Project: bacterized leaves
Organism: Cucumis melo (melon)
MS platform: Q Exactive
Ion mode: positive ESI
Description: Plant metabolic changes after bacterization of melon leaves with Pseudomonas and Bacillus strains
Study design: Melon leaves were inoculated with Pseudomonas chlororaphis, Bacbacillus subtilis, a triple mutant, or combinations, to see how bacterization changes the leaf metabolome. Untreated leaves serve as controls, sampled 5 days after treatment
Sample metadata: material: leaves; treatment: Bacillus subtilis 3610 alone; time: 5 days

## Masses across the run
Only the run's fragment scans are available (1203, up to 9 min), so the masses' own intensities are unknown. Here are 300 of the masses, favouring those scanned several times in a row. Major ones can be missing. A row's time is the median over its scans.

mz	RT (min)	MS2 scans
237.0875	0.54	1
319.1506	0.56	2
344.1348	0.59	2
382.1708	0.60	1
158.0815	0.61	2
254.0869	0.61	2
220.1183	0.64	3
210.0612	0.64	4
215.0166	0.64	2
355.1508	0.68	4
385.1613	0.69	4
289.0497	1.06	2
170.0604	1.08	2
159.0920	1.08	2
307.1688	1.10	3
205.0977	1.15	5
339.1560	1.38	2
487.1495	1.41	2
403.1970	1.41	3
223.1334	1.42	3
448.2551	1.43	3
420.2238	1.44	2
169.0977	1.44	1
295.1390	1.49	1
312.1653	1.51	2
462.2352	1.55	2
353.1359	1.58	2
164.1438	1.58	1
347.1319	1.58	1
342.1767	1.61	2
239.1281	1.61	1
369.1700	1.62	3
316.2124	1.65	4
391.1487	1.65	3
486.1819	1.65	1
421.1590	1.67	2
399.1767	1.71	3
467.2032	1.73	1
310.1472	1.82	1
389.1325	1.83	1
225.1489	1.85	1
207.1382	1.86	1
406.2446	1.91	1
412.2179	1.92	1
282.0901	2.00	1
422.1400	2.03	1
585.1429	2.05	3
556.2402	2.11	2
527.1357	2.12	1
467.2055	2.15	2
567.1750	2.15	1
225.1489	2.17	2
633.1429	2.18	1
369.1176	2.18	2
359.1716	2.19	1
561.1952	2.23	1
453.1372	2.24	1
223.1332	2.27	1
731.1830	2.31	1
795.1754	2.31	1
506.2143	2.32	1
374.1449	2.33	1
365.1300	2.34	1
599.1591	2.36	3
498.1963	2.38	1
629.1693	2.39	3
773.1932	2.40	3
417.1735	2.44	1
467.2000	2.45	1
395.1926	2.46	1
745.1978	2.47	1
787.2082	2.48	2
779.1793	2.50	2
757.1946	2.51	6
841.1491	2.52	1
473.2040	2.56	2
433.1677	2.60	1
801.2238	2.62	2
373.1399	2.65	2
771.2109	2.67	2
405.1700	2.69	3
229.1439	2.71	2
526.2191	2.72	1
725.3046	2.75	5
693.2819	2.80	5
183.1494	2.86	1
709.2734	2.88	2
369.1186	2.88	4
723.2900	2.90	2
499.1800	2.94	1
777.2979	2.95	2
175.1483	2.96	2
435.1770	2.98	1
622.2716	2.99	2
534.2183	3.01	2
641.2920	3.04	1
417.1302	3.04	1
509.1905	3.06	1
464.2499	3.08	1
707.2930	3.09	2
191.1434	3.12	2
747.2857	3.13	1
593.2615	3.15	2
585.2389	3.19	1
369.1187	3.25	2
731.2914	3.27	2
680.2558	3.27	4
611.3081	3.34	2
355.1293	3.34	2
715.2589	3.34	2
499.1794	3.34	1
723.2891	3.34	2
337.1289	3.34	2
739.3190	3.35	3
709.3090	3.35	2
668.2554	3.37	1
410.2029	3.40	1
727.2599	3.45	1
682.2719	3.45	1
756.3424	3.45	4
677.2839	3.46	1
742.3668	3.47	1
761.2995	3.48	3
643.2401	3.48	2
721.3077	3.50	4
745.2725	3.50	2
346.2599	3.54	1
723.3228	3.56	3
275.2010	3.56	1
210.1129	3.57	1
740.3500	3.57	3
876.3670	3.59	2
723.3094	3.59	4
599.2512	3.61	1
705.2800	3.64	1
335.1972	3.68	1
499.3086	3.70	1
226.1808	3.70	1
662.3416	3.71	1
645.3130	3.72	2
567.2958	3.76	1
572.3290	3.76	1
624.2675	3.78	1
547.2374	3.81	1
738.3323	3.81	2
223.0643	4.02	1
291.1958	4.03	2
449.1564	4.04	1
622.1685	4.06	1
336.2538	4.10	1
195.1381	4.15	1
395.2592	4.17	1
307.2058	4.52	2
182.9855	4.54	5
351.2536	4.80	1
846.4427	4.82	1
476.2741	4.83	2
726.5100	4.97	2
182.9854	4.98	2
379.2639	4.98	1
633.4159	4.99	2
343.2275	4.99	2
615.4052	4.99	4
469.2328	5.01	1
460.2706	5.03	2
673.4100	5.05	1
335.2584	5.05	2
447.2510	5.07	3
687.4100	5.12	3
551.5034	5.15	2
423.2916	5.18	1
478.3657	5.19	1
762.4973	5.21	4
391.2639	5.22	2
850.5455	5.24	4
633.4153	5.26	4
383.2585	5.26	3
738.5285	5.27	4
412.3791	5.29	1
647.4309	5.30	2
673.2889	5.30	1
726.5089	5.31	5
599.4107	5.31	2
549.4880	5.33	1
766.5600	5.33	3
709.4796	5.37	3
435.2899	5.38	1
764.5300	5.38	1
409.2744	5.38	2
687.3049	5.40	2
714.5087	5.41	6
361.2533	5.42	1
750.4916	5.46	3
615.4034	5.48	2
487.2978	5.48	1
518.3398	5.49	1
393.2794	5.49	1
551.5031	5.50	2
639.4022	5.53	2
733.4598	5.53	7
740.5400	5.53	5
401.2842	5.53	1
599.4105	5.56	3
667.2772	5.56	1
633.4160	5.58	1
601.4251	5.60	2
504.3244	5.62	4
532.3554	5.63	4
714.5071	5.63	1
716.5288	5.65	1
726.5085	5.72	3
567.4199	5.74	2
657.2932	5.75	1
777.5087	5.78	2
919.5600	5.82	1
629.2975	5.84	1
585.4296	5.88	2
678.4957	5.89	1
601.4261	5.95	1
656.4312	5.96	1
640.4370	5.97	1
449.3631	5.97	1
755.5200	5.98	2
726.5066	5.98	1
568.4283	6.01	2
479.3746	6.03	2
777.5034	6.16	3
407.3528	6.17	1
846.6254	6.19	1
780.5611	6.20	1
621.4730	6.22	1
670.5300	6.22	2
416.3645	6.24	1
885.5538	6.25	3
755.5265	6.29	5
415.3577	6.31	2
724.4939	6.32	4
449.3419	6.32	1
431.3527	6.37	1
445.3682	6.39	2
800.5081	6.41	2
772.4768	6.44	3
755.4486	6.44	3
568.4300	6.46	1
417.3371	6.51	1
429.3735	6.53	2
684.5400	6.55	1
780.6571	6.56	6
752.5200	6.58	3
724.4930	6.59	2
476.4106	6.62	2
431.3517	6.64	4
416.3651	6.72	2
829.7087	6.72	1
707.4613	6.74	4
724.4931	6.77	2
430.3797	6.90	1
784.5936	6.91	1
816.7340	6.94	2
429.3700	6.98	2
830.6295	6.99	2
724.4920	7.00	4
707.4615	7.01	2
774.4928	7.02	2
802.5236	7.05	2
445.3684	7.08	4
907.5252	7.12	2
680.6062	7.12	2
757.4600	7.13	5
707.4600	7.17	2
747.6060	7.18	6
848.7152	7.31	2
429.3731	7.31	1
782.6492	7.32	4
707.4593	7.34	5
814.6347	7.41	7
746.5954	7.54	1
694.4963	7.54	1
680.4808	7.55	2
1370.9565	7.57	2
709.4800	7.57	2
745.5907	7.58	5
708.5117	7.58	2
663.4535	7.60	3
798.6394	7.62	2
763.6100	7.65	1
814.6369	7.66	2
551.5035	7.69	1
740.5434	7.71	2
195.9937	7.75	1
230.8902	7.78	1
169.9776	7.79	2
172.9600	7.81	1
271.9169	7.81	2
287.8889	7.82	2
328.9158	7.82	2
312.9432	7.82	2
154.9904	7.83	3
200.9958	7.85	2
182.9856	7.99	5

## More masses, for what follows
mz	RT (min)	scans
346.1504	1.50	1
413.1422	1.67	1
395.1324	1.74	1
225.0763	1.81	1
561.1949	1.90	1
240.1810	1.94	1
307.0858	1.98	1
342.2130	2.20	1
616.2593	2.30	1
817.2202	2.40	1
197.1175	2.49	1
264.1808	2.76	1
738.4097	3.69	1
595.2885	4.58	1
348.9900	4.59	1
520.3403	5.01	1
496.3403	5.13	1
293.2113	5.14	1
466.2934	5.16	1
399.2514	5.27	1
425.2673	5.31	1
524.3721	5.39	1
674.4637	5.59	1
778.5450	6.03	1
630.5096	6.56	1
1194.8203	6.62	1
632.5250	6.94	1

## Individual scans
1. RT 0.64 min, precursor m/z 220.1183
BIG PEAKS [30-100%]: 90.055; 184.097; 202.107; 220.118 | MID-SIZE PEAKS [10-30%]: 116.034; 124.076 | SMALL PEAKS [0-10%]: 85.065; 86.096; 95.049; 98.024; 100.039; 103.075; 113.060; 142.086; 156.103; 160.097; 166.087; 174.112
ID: [M+H]+, C9H17NO5, CC(C)(CO)C(O)C(=O)NCCC(=O)O, pantothenic acid [level 2]. Belongs to Organic oxygen compounds / Organooxygen compounds.
Peaks:
  220.118: precursor
  202.107: C9H16NO4+ (H2O lost)
  184.097: C9H14NO3+ (2 H2O lost)
  174.112: C8H16NO3+ (CH2O2 lost)
  166.087: C9H12NO2+ (3 H2O lost)
  160.097: C7H14NO3+ from *CNC(=O)C(O)C(C)(C)CO
  156.103: C8H14NO2+ (CH2O2 + H2O lost)
  142.086: C7H12NO2+ (C2H6O3 lost)
  124.076: C7H10NO+
  116.034: C4H6NO3+ from *C(=O)NCCC(=O)O
  113.060: C6H9O2+
  103.075: C5H11O2+ from *C(O)C(C)(C)CO
  100.039: C4H6NO2+
  98.024: C4H4NO2+
  95.049: C6H7O+
  90.055: C3H8NO2+
  86.096: C5H12N+
  85.065: C5H9O+

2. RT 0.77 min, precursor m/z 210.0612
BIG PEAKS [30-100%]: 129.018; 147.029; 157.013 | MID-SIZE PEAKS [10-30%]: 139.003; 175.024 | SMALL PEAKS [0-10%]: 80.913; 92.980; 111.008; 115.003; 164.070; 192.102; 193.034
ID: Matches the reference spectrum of Citric acid. Formula C6H8O7, ion [M+NH4]+, structure O=C(O)CC(O)(CC(=O)O)C(=O)O. Class: Organic acids and derivatives / Carboxylic acids and derivatives.
Peaks:
  193.034: C6H9O7+ (NH3 lost)
  175.024: C6H7O6+ (H2O + NH3 lost)
  157.013: C6H5O5+ (2 H2O + NH3 lost)
  147.029: C5H7O5+ (CH5NO2 lost)
  129.018: C5H5O4+
  115.003: C4H3O4+
  111.008: C5H3O3+

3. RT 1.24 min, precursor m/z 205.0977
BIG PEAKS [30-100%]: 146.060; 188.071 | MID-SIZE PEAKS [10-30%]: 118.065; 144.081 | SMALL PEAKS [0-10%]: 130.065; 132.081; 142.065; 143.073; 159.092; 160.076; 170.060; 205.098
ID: C11H12N2O2, seen as [M+H]+. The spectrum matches Tryptophan, NC(Cc1c[nH]c2ccccc12)C(=O)O (MSI level 2). Alternative with the same formula: O=C(O)CNCc1c[nH]c2ccccc12.
Peaks:
  205.098: precursor
  188.071: C11H10NO2+ (NH3 lost)
  170.060: C11H8NO+ (H2O + NH3 lost)
  160.076: C10H10NO+ (CH3NO lost)
  159.092: C10H11N2+ (CH2O2 lost)
  146.060: C9H8NO+ (C2H5NO lost)
  144.081: C10H10N+ (CH3NO2 lost)
  142.065: C10H8N+ (CH5NO2 lost)
  132.081: C9H10N+ (C2H3NO2 lost)
  130.065: C9H8N+ (C2H5NO2 lost)
  118.065: C8H8N+ (C3H5NO2 lost)

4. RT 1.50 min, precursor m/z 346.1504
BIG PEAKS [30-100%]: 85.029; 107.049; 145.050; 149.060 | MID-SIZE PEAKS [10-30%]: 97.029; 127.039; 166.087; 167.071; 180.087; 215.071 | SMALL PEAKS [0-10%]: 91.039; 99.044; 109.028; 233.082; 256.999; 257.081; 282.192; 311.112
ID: Tentatively O=C(O)CCc1ccc(OC2OC(CO)C(O)C(O)C2O)cc1 or a related isomer (C15H20O8, [M+NH4]+). (p = 0.59). Class: Organooxygen compounds.
Peaks:
  257.081: C15H13O4+
  233.082: C13H13O4+
  215.071: C13H11O3+
  180.087: C6H14NO5+
  167.071: C9H11O3+
  166.087: C9H12NO2+
  149.060: C9H9O2+
  145.050: C6H9O4+
  127.039: C6H7O3+
  109.028: C6H5O2+
  107.049: C7H7O+
  97.029: C5H5O2+
  85.029: C4H5O2+

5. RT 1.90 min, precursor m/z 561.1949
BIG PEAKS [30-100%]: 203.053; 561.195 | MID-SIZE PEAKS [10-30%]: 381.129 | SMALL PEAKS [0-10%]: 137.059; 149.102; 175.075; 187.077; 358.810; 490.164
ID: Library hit: Tanegoside (Not validated); C26H34O12; [M+Na]+; COc1cc(C2OCC(C(OC3OC(CO)C(O)C(O)C3O)c3ccc(O)c(OC)c3)C2CO)ccc1O. A positional isomer or stereoisomer could give the same spectrum.
Peaks:
  561.195: precursor
  203.053: C6H12NaO6+
  175.075: C11H11O2+
  137.059: C8H9O2+

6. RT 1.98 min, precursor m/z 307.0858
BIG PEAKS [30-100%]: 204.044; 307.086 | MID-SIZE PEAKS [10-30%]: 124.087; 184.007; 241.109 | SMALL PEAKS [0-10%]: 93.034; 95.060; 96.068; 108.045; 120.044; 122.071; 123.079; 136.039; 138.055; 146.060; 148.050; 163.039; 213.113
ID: Likely Cc1cc(C)nc(NS(=O)(=O)c2ccc(NC=O)cc2)n1 (C13H14N4O3S, [M+H]+). (p = 0.73). Class: Benzene and substituted derivatives.
Candidates for C13H14N4O3S [M+H]+, with the chance of each:
  Cc1cc(C)nc(NS(=O)(=O)c2ccc(NC=O)cc2)n1, p=0.73
  other, p=0.27
Peaks:
  307.086: precursor
  241.109: C13H13N4O+ (H2O2S lost)
  204.044: C6H10N3O3S+
  184.007: C7H6NO3S+ from *S(=O)(=O)c1ccc(NC=O)cc1
  148.050: C7H6N3O+
  138.055: C7H8NO2+
  136.039: C7H6NO2+
  124.087: C6H10N3+ from *Nc1nc(C)cc(C)n1
  123.079: C6H9N3+•
  122.071: C6H8N3+ from *Nc1nc(C)cc(C)n1
  120.044: C7H6NO+ from *c1ccc(NC=O)cc1
  108.045: C6H6NO+
  93.034: C6H5O+

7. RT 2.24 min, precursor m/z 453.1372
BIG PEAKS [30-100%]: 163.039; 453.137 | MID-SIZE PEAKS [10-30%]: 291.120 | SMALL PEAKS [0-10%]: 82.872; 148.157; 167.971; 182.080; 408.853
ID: Tentatively Regaloside F, COc1cc(C=CC(=O)OCC(O)COC2OC(CO)C(O)C(O)C2O)ccc1O or a related isomer (C19H26O11, [M+Na]+). (p = 0.51). Class: Glycerolipids. This ion alone may not settle the call.
Peaks:
  453.137: precursor
  291.120: C14H20NaO5+
  163.039: C9H7O3+

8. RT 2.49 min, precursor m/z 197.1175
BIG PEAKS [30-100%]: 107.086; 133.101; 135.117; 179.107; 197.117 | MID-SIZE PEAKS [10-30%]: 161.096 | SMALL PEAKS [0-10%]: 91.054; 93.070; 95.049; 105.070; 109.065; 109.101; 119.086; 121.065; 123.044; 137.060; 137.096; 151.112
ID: Level 2: Loliolide | C11H16O3 | [M+H]+ | CC1(C)CC(O)CC2(C)OC(=O)C=C12.
Peaks:
  197.117: precursor
  179.107: C11H15O2+ (H2O lost)
  161.096: C11H13O+ (2 H2O lost)
  151.112: C10H15O+ (CH2O2 lost)
  137.096: C9H13O+ (C2H4O2 lost)
  137.060: C8H9O2+ (C3H8O lost)
  135.117: C10H15+ (CH2O3 lost)
  133.101: C10H13+ (CH2O2 + H2O lost)
  123.044: C7H7O2+ (C4H10O lost)
  121.065: C8H9O+ (C3H8O2 lost)
  119.086: C9H11+ (C2H6O3 lost)
  109.101: C8H13+ (C3H4O3 lost)
  109.065: C7H9O+ (C4H8O2 lost)
  107.086: C8H11+ (C3H6O3 lost)
  105.070: C8H9+ (C3H8O3 lost)
  95.049: C6H7O+
  93.070: C7H9+
  91.054: C7H7+

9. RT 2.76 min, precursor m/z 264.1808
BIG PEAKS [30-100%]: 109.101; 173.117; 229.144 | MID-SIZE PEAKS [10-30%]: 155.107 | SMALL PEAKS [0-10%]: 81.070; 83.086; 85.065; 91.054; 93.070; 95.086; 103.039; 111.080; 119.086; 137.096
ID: Tentatively the lipid MG 9:1;O (C12H22O5, [M+NH4]+). (p = 0.57).
Peaks:
  229.144: C12H21O4+ (H2O + NH3 lost)
  173.117: C9H17O3+ (C3H9NO2 lost)
  155.107: C9H15O2+
  137.096: C9H13O+
  119.086: C9H11+
  109.101: C8H13+

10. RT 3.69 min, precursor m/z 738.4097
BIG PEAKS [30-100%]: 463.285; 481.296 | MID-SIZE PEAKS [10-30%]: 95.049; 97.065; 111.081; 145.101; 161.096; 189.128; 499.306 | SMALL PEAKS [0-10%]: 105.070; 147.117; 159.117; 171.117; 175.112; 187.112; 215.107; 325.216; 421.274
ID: Neutral formula C38H56O13 ([M+NH4]+); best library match Cucurbitacin B 2-O-beta-D-glucoside, SMILES CC(=O)OC(C)(C)C=CC(=O)C(C)(O)C1C(O)CC2(C)C3CC=C4C(CC(OC5OC(CO)C(O)C(O)C5O)C(=O)C4(C)C)C3(C)C(=O)CC12C. No standard was run, so an isomer is possible. Belongs to Steroids and steroid derivatives.
Peaks:
  481.296: C30H41O5+
  421.274: C28H37O3+
  325.216: C22H29O2+
  189.128: C13H17O+
  187.112: C13H15O+
  175.112: C12H15O+
  171.117: C13H15+
  161.096: C11H13O+
  159.117: C12H15+
  147.117: C11H15+
  145.101: C11H13+
  111.081: C7H11O+
  97.065: C6H9O+
  95.049: C6H7O+

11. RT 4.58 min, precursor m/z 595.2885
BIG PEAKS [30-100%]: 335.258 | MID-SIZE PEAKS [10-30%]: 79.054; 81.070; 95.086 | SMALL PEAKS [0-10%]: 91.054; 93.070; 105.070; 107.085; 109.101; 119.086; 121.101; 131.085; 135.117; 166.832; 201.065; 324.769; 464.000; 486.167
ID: Likely the lipid LPI 18:3 (C27H47O12P, [M+H]+). (p = 0.73).
Peaks:
  335.258: C21H35O3+
  135.117: C10H15+
  121.101: C9H13+
  109.101: C8H13+
  107.085: C8H11+
  95.086: C7H11+
  93.070: C7H9+
  81.070: C6H9+
  79.054: C6H7+

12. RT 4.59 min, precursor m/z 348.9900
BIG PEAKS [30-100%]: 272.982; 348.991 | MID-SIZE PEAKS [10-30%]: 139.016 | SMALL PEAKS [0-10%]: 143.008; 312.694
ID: Likely Tris(1-chloro-2-propyl)phosphate, CC(CCl)OP(=O)(OC(C)CCl)OC(C)CCl (C9H18Cl3O4P, [M+Na]+). (p = 0.81).
Candidates for C9H18Cl3O4P [M+Na]+, with the chance of each:
  Tris(1-chloro-2-propyl)phosphate, CC(CCl)OP(=O)(OC(C)CCl)OC(C)CCl, p=0.81
  other, p=0.19

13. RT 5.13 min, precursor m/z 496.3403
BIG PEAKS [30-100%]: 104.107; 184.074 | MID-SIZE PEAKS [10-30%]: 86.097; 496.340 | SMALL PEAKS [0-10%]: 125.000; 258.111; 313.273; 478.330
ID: Level 3: LPC 16:0 | C24H50NO7P | [M+H]+. The spectrum gives chain length, not branching or attachment site.
Peaks:
  496.340: precursor
  478.330: C24H49NO6P+ (H2O lost)
  184.074: C5H15NO4P+
  125.000: C2H6O4P+
  104.107: C5H14NO+
  86.097: C5H12N+

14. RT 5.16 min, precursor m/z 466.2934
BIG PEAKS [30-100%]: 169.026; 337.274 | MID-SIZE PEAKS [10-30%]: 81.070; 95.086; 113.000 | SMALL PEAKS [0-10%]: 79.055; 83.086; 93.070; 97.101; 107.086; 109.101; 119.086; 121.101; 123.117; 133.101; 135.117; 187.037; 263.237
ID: Tentatively CCCCCC=CCC=CCCCCCCCC(=O)OCC(O)COP(=O)(O)OC or a related isomer (C22H41O7P, [M+NH4]+). (p = 0.52). Class: Glycerophospholipids.
Peaks:
  337.274: C21H37O3+
  263.237: C18H31O+
  169.026: C4H10O5P+
  123.117: C9H15+
  121.101: C9H13+
  113.000: CH6O4P+
  109.101: C8H13+
  107.086: C8H11+
  97.101: C7H13+
  95.086: C7H11+
  93.070: C7H9+
  83.086: C6H11+
  81.070: C6H9+

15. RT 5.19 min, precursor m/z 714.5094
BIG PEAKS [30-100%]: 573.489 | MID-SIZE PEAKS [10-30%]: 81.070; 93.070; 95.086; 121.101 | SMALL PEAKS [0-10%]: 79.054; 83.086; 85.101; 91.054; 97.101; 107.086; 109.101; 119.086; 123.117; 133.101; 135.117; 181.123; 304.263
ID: Fragments are those of a phosphatidylethanolamine. Mass fits PE 34:3, C39H72NO8P, as [M+H]+.
Peaks:
  573.489: C37H65O4+
  304.263: C20H34NO+
  181.123: C11H17O2+
  135.117: C10H15+
  133.101: C10H13+
  123.117: C9H15+
  121.101: C9H13+
  119.086: C9H11+
  109.101: C8H13+
  107.086: C8H11+
  97.101: C7H13+
  95.086: C7H11+
  93.070: C7H9+
  91.054: C7H7+
  85.101: C6H13+
  83.086: C6H11+
  81.070: C6H9+
  79.054: C6H7+

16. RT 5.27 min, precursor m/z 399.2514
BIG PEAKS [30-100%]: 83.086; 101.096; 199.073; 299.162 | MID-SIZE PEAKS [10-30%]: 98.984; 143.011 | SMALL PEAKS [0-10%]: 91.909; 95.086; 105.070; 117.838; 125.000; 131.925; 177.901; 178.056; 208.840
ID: C18H39O7P, [M+H]+: Tri(butoxyethyl)phosphate or an isomer (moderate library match). CCCCOCCOP(=O)(OCCOCCCC)OCCOCCCC. Belongs to Organic acids and derivatives > Organic phosphoric acids and derivatives.
Peaks:
  299.162: C12H28O6P+
  199.073: C6H16O5P+
  143.011: C2H8O5P+
  125.000: C2H6O4P+
  101.096: C6H13O+
  98.984: H4O4P+
  83.086: C6H11+

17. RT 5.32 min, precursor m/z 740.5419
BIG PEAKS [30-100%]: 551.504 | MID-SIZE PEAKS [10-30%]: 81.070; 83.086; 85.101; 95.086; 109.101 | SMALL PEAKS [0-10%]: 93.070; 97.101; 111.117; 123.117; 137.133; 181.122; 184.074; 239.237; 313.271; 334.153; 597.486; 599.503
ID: PG 32:0, C38H75O10P, [M+NH4]+; phosphatidylglycerol (or its isomer BMP) by its class-specific fragments.
Peaks:
  551.504: C35H67O4+
  239.237: C16H31O+
  181.122: C11H17O2+
  123.117: C9H15+
  109.101: C8H13+
  97.101: C7H13+
  95.086: C7H11+
  85.101: C6H13+
  83.086: C6H11+
  81.070: C6H9+

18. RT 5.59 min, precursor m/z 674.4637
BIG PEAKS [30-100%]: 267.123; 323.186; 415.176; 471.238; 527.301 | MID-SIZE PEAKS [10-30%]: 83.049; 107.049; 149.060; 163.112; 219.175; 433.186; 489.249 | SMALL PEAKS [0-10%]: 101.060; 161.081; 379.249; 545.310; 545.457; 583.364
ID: Likely CC(C)(C)c1cc(CCC(=O)OCC(CO)(CO)COC(=O)CCc2cc(C(C)(C)C)c(O)c(C(C)(C)C)c2)cc(C(C)(C)C)c1O (C39H60O8, [M+NH4]+). (p = 0.77). Class: Benzene and substituted derivatives.
Candidates for C39H60O8 [M+NH4]+, with the chance of each:
  CC(C)(C)c1cc(CCC(=O)OCC(CO)(CO)COC(=O)CCc2cc(C(C)(C)C)c(O)c(C(C)(C)C)c2)cc(C(C)(C)C)c1O, p=0.77
  other, p=0.23
Peaks:
  545.457: C35H61O4+
  489.249: C27H37O8+
  433.186: C23H29O8+
  379.249: C22H35O5+
  323.186: C18H27O5+
  267.123: C14H19O5+
  219.175: C15H23O+ from *Cc1cc(C(C)(C)C)c(O)c(C(C)(C)C)c1
  163.112: C11H15O+
  161.081: C7H13O4+
  149.060: C9H9O2+
  107.049: C7H7O+ hydroxybenzyl
  101.060: C5H9O2+
  83.049: C5H7O+

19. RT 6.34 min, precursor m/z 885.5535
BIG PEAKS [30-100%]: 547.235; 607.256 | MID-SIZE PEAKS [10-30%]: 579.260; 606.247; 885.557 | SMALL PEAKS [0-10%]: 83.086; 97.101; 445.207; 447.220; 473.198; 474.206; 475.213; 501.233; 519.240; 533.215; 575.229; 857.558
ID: Tentatively Pheophytin-b, C=Cc1c(C)c2cc3nc(c4c5[nH]c(cc6nc(cc1[nH]2)C(C=O)=C6CC)c(C)c5C(=O)C4C(=O)OC)C(CCC(=O)OCC=C(C)CCCC(C)CCCC(C)CCCC(C)C)C3C or a related isomer (C55H72N4O6, [M+H]+). (p = 0.66). Class: Tetrapyrroles and derivatives.
Peaks:
  885.557: precursor
  607.256: C35H35N4O6+
  606.247: C35H34N4O6+•
  579.260: C34H35N4O5+
  547.235: C33H31N4O4+
  519.240: C32H31N4O3+
  474.206: C32H28NO3+

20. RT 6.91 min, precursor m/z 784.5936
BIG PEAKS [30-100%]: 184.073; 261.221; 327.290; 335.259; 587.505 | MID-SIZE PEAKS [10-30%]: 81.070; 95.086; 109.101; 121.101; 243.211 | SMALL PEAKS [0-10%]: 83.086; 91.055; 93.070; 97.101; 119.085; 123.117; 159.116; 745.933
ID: The fragments point to monogalactosyldiacylglycerol: MGDG 17:0_18:3, C44H78O10, [M+NH4]+. Chain lengths come from the fragments; sn-positions and double-bond positions are open.
Peaks:
  587.505: C38H67O4+
  335.259: C21H35O3+
  327.290: C20H39O3+
  261.221: C18H29O+
  243.211: C18H27+
  159.116: C12H15+
  123.117: C9H15+
  121.101: C9H13+
  119.085: C9H11+
  109.101: C8H13+
  97.101: C7H13+
  95.086: C7H11+
  93.070: C7H9+
  91.055: C7H7+
  83.086: C6H11+
  81.070: C6H9+

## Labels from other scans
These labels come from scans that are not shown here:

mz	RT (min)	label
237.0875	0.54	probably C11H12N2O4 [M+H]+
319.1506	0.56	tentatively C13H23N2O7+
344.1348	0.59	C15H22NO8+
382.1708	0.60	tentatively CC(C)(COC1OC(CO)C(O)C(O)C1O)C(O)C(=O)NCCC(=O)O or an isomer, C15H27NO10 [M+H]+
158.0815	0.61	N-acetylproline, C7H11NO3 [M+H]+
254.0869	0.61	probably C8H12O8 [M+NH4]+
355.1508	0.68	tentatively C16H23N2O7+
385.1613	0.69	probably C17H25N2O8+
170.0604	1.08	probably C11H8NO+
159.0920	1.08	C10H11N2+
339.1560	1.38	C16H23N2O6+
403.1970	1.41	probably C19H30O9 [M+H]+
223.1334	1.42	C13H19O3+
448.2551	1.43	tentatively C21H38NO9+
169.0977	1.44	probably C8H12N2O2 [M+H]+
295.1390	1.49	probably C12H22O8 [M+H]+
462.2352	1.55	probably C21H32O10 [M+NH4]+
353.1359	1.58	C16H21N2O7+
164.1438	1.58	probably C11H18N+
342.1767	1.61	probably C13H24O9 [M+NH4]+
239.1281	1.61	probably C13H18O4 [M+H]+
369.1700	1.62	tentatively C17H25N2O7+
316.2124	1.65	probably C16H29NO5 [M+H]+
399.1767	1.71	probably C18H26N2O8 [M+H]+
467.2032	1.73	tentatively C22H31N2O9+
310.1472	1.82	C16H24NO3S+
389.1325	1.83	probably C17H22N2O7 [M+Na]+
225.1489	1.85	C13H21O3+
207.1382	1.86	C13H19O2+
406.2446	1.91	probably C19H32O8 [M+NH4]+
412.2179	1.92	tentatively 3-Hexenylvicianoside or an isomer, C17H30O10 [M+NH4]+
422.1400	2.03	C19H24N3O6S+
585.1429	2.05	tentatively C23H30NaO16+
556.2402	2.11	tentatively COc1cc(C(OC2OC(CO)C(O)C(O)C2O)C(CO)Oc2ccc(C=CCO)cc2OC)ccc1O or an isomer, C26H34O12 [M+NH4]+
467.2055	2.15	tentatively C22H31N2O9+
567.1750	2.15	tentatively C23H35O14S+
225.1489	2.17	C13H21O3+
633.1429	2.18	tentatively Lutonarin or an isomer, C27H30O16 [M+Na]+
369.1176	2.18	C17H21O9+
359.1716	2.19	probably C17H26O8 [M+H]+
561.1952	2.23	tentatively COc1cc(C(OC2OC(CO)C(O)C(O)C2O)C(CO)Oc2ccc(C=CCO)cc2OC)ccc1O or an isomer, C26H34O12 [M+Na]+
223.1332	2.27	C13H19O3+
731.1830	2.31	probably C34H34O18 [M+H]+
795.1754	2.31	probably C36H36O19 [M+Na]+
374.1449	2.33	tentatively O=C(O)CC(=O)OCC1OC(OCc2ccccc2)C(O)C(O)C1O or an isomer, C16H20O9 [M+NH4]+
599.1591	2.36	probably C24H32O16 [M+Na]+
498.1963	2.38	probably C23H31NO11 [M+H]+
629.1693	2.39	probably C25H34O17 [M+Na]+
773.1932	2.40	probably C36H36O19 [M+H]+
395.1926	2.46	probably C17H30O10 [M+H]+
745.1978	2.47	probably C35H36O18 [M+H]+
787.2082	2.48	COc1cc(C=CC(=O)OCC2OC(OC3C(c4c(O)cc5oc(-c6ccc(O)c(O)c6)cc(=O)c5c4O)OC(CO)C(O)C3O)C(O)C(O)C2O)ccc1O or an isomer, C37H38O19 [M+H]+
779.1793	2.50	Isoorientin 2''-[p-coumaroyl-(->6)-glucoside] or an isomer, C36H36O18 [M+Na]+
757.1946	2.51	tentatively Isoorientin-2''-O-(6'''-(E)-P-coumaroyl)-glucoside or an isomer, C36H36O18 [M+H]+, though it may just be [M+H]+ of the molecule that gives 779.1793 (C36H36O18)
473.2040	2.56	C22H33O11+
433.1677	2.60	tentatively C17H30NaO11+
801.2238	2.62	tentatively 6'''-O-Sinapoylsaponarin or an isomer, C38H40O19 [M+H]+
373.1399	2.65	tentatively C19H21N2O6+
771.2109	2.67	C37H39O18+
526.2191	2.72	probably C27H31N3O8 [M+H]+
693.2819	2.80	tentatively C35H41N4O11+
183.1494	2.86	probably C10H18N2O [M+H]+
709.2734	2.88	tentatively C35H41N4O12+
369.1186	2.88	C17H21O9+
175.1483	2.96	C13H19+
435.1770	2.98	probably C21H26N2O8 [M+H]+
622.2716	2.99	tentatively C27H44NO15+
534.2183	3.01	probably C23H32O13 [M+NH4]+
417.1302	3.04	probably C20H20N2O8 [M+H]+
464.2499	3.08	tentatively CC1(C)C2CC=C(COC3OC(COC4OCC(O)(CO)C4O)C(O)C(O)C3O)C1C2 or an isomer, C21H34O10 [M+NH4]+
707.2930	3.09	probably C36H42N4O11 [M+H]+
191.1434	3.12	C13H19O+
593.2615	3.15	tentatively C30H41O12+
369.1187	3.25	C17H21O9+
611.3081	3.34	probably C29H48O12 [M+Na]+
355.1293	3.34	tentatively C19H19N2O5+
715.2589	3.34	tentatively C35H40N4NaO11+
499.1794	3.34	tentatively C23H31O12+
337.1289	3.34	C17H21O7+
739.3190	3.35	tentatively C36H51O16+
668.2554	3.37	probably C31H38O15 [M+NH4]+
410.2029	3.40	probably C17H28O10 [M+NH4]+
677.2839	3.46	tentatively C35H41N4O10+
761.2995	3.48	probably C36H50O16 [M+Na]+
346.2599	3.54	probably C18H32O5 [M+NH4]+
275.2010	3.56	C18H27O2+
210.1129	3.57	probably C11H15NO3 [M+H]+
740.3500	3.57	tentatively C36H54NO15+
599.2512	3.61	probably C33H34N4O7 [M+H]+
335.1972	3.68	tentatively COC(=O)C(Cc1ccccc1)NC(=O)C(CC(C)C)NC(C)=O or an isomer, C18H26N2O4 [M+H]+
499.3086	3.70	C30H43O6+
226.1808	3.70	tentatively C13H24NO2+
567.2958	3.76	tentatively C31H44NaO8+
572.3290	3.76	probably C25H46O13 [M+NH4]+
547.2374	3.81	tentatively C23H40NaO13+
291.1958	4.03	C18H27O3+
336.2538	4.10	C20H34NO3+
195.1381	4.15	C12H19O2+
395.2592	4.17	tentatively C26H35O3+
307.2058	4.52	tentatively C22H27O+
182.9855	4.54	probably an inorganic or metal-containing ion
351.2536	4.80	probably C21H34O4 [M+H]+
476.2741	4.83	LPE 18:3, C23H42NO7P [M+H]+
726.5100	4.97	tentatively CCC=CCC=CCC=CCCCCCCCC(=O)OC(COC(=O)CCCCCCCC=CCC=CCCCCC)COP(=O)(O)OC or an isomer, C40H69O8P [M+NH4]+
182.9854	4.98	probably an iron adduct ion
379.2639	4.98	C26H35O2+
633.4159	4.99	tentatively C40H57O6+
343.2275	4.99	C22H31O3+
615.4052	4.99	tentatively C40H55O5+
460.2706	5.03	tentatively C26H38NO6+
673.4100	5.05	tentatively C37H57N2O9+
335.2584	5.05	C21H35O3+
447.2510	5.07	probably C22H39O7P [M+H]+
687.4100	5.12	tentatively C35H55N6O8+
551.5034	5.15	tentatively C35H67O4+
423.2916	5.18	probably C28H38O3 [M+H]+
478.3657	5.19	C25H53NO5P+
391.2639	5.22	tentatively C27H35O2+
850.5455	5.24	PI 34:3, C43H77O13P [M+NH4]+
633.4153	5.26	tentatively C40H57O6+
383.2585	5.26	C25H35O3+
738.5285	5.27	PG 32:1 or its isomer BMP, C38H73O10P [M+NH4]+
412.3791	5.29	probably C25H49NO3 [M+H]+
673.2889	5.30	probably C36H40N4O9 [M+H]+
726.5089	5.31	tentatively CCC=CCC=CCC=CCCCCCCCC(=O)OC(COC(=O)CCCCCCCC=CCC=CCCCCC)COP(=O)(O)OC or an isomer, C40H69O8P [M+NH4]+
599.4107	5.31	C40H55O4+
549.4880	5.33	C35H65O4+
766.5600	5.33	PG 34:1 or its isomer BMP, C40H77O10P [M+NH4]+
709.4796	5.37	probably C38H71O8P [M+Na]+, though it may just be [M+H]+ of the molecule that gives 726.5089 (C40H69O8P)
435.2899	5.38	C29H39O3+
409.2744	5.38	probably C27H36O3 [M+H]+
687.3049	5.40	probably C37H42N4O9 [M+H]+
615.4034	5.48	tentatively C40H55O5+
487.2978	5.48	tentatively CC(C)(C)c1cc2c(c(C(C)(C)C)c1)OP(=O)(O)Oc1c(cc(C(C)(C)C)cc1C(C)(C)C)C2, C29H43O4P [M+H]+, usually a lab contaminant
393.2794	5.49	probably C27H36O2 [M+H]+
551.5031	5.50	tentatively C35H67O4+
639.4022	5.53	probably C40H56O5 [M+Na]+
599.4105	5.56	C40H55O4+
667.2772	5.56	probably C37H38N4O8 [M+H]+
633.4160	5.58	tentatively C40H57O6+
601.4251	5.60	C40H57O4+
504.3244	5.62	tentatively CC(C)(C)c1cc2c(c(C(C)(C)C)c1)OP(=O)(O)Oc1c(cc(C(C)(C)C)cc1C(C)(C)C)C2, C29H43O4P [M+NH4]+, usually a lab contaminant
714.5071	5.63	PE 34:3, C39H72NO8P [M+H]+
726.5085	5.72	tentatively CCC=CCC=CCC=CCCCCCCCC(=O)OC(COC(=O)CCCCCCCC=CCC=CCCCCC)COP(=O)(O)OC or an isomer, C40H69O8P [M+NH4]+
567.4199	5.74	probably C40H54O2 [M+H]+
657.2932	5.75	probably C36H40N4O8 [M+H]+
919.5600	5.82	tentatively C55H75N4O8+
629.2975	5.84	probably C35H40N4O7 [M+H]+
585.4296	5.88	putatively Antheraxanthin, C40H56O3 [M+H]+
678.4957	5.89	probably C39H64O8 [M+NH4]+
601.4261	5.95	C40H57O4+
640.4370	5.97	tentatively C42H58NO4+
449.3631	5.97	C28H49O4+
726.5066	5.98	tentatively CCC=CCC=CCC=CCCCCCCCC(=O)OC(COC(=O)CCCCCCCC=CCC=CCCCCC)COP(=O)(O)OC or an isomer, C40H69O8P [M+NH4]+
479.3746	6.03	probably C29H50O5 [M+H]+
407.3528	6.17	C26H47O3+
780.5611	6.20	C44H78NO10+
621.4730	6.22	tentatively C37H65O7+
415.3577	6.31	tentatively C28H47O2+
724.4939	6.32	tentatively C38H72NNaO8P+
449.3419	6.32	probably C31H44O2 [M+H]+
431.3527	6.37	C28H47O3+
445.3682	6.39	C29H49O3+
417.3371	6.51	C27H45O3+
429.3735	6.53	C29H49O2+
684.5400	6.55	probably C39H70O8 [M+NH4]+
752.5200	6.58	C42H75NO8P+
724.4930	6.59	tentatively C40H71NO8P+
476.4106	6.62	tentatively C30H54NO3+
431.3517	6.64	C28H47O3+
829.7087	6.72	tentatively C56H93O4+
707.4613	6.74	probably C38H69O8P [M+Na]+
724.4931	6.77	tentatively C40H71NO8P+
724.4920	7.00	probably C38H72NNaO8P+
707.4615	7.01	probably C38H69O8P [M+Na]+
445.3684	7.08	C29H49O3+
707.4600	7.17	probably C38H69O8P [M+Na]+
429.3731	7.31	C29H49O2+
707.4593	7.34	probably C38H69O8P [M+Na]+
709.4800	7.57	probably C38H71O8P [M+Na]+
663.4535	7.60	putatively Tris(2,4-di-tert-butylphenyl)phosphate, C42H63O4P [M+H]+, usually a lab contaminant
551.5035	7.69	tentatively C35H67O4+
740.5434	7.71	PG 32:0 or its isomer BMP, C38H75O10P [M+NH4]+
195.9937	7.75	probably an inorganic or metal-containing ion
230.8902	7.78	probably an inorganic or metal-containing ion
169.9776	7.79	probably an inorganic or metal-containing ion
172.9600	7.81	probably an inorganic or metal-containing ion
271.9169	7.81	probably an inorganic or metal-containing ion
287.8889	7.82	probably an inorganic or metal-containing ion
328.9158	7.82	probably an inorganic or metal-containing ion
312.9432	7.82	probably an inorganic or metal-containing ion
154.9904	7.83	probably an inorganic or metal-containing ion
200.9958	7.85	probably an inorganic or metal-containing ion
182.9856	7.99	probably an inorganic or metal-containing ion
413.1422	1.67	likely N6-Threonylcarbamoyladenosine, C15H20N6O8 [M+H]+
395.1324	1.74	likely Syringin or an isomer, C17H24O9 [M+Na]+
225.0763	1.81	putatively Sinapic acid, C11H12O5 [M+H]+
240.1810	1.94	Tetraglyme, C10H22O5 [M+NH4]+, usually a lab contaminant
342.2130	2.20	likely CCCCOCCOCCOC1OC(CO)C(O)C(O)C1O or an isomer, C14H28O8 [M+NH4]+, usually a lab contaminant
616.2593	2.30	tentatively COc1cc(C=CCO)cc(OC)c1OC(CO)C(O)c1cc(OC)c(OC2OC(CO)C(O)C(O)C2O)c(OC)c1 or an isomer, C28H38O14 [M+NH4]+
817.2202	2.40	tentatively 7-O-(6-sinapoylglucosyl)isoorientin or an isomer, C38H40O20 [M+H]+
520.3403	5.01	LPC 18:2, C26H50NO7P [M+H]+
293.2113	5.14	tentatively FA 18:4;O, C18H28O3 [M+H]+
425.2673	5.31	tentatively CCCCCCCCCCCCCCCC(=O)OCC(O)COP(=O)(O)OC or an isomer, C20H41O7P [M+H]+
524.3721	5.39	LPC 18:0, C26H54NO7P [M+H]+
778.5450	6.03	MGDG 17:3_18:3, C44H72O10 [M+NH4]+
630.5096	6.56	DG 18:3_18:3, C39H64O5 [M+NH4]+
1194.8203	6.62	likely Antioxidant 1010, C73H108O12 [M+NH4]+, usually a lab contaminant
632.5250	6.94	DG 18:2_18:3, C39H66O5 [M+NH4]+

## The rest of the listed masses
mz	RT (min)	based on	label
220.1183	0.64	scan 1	putatively pantothenic acid, C9H17NO5 [M+H]+
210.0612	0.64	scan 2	putatively Citric acid, C6H8O7 [M+NH4]+
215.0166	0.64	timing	probably [M+Na]+ of the molecule that gives 210.0612 (putatively Citric acid)
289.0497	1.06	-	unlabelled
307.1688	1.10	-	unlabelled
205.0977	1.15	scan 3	putatively Tryptophan or an isomer, C11H12N2O2 [M+H]+
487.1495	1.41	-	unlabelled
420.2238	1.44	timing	probably [M+NH4]+ of the molecule that gives 403.1970 (C19H30O9)
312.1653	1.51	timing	probably [M+NH4]+ of the molecule that gives 295.1390 (C12H22O8)
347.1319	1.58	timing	probably [M+Na]+ of the molecule that gives 342.1767 (C13H24O9)
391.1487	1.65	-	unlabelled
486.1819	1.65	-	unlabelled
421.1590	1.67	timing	probably [M+Na]+ of the molecule that gives 399.1767 (C18H26N2O8)
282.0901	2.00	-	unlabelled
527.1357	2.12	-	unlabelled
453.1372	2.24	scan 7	tentatively Regaloside F or an isomer, C19H26O11 [M+Na]+
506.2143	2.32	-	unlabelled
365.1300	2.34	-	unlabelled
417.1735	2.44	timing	probably [M+Na]+ of the molecule that gives 395.1926 (C17H30O10)
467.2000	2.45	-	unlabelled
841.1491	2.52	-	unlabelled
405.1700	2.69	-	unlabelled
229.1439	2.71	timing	probably [M+H-H2O]+ of the molecule that gives 264.1808 (tentatively MG 9:1;O)
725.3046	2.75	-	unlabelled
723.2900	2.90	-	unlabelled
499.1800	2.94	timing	probably [M+H-H2O]+ of the molecule that gives 534.2183 (C23H32O13)
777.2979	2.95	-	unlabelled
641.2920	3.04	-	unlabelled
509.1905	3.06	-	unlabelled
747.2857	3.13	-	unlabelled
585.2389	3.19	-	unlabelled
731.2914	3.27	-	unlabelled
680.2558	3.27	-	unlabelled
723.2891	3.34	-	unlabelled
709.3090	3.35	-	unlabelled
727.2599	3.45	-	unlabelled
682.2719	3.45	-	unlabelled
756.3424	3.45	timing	probably [M+NH4]+ of the molecule that gives 761.2995 (C36H50O16)
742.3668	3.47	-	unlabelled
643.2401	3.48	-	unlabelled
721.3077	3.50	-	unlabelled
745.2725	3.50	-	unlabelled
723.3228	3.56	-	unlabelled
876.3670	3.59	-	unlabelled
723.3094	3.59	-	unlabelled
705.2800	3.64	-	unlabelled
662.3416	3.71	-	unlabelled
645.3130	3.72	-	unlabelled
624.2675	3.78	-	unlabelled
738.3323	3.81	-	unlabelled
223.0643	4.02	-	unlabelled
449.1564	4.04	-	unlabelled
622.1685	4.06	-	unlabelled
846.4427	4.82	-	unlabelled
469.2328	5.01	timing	probably [M+Na]+ of the molecule that gives 447.2510 (C22H39O7P)
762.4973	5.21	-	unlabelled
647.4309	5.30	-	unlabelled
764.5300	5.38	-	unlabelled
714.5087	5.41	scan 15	PE 34:3, C39H72NO8P [M+H]+
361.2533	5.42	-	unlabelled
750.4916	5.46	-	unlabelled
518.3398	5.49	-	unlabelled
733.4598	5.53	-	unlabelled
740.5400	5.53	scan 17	PG 32:0 or its isomer BMP, C38H75O10P [M+NH4]+
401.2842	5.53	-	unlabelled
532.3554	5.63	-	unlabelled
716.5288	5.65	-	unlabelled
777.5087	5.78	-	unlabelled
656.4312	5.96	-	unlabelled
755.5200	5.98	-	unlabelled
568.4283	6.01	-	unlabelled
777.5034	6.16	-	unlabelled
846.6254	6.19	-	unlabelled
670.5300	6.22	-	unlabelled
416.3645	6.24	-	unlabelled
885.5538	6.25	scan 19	tentatively Pheophytin-b or an isomer, C55H72N4O6 [M+H]+
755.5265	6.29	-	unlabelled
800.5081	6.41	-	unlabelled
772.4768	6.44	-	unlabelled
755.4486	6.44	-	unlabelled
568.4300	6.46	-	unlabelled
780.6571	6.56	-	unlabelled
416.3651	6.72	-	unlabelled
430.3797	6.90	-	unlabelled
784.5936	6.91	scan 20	MGDG 17:0_18:3, C44H78O10 [M+NH4]+
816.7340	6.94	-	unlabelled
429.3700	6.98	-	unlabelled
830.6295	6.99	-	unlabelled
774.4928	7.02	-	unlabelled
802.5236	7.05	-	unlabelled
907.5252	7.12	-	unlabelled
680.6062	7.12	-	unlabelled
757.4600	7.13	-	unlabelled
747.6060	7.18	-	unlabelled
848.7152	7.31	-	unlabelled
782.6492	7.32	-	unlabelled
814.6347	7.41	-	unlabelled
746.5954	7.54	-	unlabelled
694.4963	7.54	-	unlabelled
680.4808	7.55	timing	probably [M+NH4]+ of the molecule that gives 663.4535 (putatively Tris(2,4-di-tert-butylphenyl)phosphate), usually a lab contaminant
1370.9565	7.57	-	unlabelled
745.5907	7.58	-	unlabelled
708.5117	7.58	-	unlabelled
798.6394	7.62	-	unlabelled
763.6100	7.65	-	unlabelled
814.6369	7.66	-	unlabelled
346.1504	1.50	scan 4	tentatively O=C(O)CCc1ccc(OC2OC(CO)C(O)C(O)C2O)cc1 or an isomer, C15H20O8 [M+NH4]+
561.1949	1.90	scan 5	putatively Tanegoside (Not validated) or an isomer, C26H34O12 [M+Na]+
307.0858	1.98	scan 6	likely Cc1cc(C)nc(NS(=O)(=O)c2ccc(NC=O)cc2)n1, C13H14N4O3S [M+H]+
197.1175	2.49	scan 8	putatively Loliolide, C11H16O3 [M+H]+
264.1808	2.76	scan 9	tentatively MG 9:1;O, C12H22O5 [M+NH4]+
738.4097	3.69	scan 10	putatively Cucurbitacin B 2-O-beta-D-glucoside or an isomer, C38H56O13 [M+NH4]+
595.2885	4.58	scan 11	likely LPI 18:3, C27H47O12P [M+H]+
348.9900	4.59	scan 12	likely Tris(1-chloro-2-propyl)phosphate, C9H18Cl3O4P [M+Na]+, usually a lab contaminant
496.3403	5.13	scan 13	LPC 16:0, C24H50NO7P [M+H]+
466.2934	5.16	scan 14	tentatively CCCCCC=CCC=CCCCCCCCC(=O)OCC(O)COP(=O)(O)OC or an isomer, C22H41O7P [M+NH4]+
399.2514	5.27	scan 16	tentatively Tri(butoxyethyl)phosphate or an isomer, C18H39O7P [M+H]+, usually a lab contaminant
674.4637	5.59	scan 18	likely CC(C)(C)c1cc(CCC(=O)OCC(CO)(CO)COC(=O)CCc2cc(C(C)(C)C)c(O)c(C(C)(C)C)c2)cc(C(C)(C)C)c1O, C39H60O8 [M+NH4]+, usually a lab contaminant

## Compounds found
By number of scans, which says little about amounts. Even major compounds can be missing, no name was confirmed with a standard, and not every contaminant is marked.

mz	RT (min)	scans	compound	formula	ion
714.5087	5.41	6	PE 34:3	C39H72NO8P	[M+H]+
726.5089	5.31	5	tentatively CCC=CCC=CCC=CCCCCCCCC(=O)OC(COC(=O)CCCCCCCC=CCC=CCCCCC)COP(=O)(O)OC or an isomer	C40H69O8P	[M+NH4]+
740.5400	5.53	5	PG 32:0 or its isomer BMP	C38H75O10P	[M+NH4]+
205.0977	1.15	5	putatively Tryptophan or an isomer	C11H12N2O2	[M+H]+
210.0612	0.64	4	putatively Citric acid	C6H8O7	[M+NH4]+
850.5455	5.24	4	PI 34:3	C43H77O13P	[M+NH4]+
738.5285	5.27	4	PG 32:1 or its isomer BMP	C38H73O10P	[M+NH4]+
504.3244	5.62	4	tentatively CC(C)(C)c1cc2c(c(C(C)(C)C)c1)OP(=O)(O)Oc1c(cc(C(C)(C)C)cc1C(C)(C)C)C2, usually a lab contaminant	C29H43O4P	[M+NH4]+
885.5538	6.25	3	tentatively Pheophytin-b or an isomer	C55H72N4O6	[M+H]+
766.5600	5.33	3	PG 34:1 or its isomer BMP	C40H77O10P	[M+NH4]+
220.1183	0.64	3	putatively pantothenic acid	C9H17NO5	[M+H]+
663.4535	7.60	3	putatively Tris(2,4-di-tert-butylphenyl)phosphate, usually a lab contaminant	C42H63O4P	[M+H]+
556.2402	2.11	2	tentatively COc1cc(C(OC2OC(CO)C(O)C(O)C2O)C(CO)Oc2ccc(C=CCO)cc2OC)ccc1O or an isomer	C26H34O12	[M+NH4]+
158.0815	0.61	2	N-acetylproline	C7H11NO3	[M+H]+
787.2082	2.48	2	COc1cc(C=CC(=O)OCC2OC(OC3C(c4c(O)cc5oc(-c6ccc(O)c(O)c6)cc(=O)c5c4O)OC(CO)C(O)C3O)C(O)C(O)C2O)ccc1O or an isomer	C37H38O19	[M+H]+
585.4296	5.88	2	putatively Antheraxanthin	C40H56O3	[M+H]+
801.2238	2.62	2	tentatively 6'''-O-Sinapoylsaponarin or an isomer	C38H40O19	[M+H]+
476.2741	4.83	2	LPE 18:3	C23H42NO7P	[M+H]+
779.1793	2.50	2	Isoorientin 2''-[p-coumaroyl-(->6)-glucoside] or an isomer	C36H36O18	[M+Na]+
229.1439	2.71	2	tentatively MG 9:1;O	C12H22O5	probably [M+H-H2O]+
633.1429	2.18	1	tentatively Lutonarin or an isomer	C27H30O16	[M+Na]+
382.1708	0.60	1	tentatively CC(C)(COC1OC(CO)C(O)C(O)C1O)C(O)C(=O)NCCC(=O)O or an isomer	C15H27NO10	[M+H]+
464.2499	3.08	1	tentatively CC1(C)C2CC=C(COC3OC(COC4OCC(O)(CO)C4O)C(O)C(O)C3O)C1C2 or an isomer	C21H34O10	[M+NH4]+
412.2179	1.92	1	tentatively 3-Hexenylvicianoside or an isomer	C17H30O10	[M+NH4]+
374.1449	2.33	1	tentatively O=C(O)CC(=O)OCC1OC(OCc2ccccc2)C(O)C(O)C1O or an isomer	C16H20O9	[M+NH4]+
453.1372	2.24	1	tentatively Regaloside F or an isomer	C19H26O11	[M+Na]+
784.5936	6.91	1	MGDG 17:0_18:3	C44H78O10	[M+NH4]+
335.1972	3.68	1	tentatively COC(=O)C(Cc1ccccc1)NC(=O)C(CC(C)C)NC(C)=O or an isomer	C18H26N2O4	[M+H]+
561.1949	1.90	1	putatively Tanegoside (Not validated) or an isomer	C26H34O12	[M+Na]+
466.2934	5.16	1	tentatively CCCCCC=CCC=CCCCCCCCC(=O)OCC(O)COP(=O)(O)OC or an isomer	C22H41O7P	[M+NH4]+
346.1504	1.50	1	tentatively O=C(O)CCc1ccc(OC2OC(CO)C(O)C(O)C2O)cc1 or an isomer	C15H20O8	[M+NH4]+
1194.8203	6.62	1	likely Antioxidant 1010, usually a lab contaminant	C73H108O12	[M+NH4]+
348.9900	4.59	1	likely Tris(1-chloro-2-propyl)phosphate, usually a lab contaminant	C9H18Cl3O4P	[M+Na]+
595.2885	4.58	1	likely LPI 18:3	C27H47O12P	[M+H]+
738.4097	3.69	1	putatively Cucurbitacin B 2-O-beta-D-glucoside or an isomer	C38H56O13	[M+NH4]+
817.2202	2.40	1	tentatively 7-O-(6-sinapoylglucosyl)isoorientin or an isomer	C38H40O20	[M+H]+
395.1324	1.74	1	likely Syringin or an isomer	C17H24O9	[M+Na]+
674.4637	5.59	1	likely CC(C)(C)c1cc(CCC(=O)OCC(CO)(CO)COC(=O)CCc2cc(C(C)(C)C)c(O)c(C(C)(C)C)c2)cc(C(C)(C)C)c1O, usually a lab contaminant	C39H60O8	[M+NH4]+
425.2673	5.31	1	tentatively CCCCCCCCCCCCCCCC(=O)OCC(O)COP(=O)(O)OC or an isomer	C20H41O7P	[M+H]+
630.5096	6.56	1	DG 18:3_18:3	C39H64O5	[M+NH4]+
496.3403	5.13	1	LPC 16:0	C24H50NO7P	[M+H]+
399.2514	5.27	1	tentatively Tri(butoxyethyl)phosphate or an isomer, usually a lab contaminant	C18H39O7P	[M+H]+
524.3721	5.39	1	LPC 18:0	C26H54NO7P	[M+H]+
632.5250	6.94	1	DG 18:2_18:3	C39H66O5	[M+NH4]+
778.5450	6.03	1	MGDG 17:3_18:3	C44H72O10	[M+NH4]+
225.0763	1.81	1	putatively Sinapic acid	C11H12O5	[M+H]+
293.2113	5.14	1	tentatively FA 18:4;O	C18H28O3	[M+H]+
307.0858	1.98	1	likely Cc1cc(C)nc(NS(=O)(=O)c2ccc(NC=O)cc2)n1	C13H14N4O3S	[M+H]+
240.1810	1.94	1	Tetraglyme, usually a lab contaminant	C10H22O5	[M+NH4]+
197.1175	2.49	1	putatively Loliolide	C11H16O3	[M+H]+
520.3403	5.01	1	LPC 18:2	C26H50NO7P	[M+H]+
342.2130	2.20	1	likely CCCCOCCOCCOC1OC(CO)C(O)C(O)C1O or an isomer, usually a lab contaminant	C14H28O8	[M+NH4]+
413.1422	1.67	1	likely N6-Threonylcarbamoyladenosine	C15H20N6O8	[M+H]+
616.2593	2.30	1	tentatively COc1cc(C=CCO)cc(OC)c1OC(CO)C(O)c1cc(OC)c(OC2OC(CO)C(O)C(O)C2O)c(OC)c1 or an isomer	C28H38O14	[M+NH4]+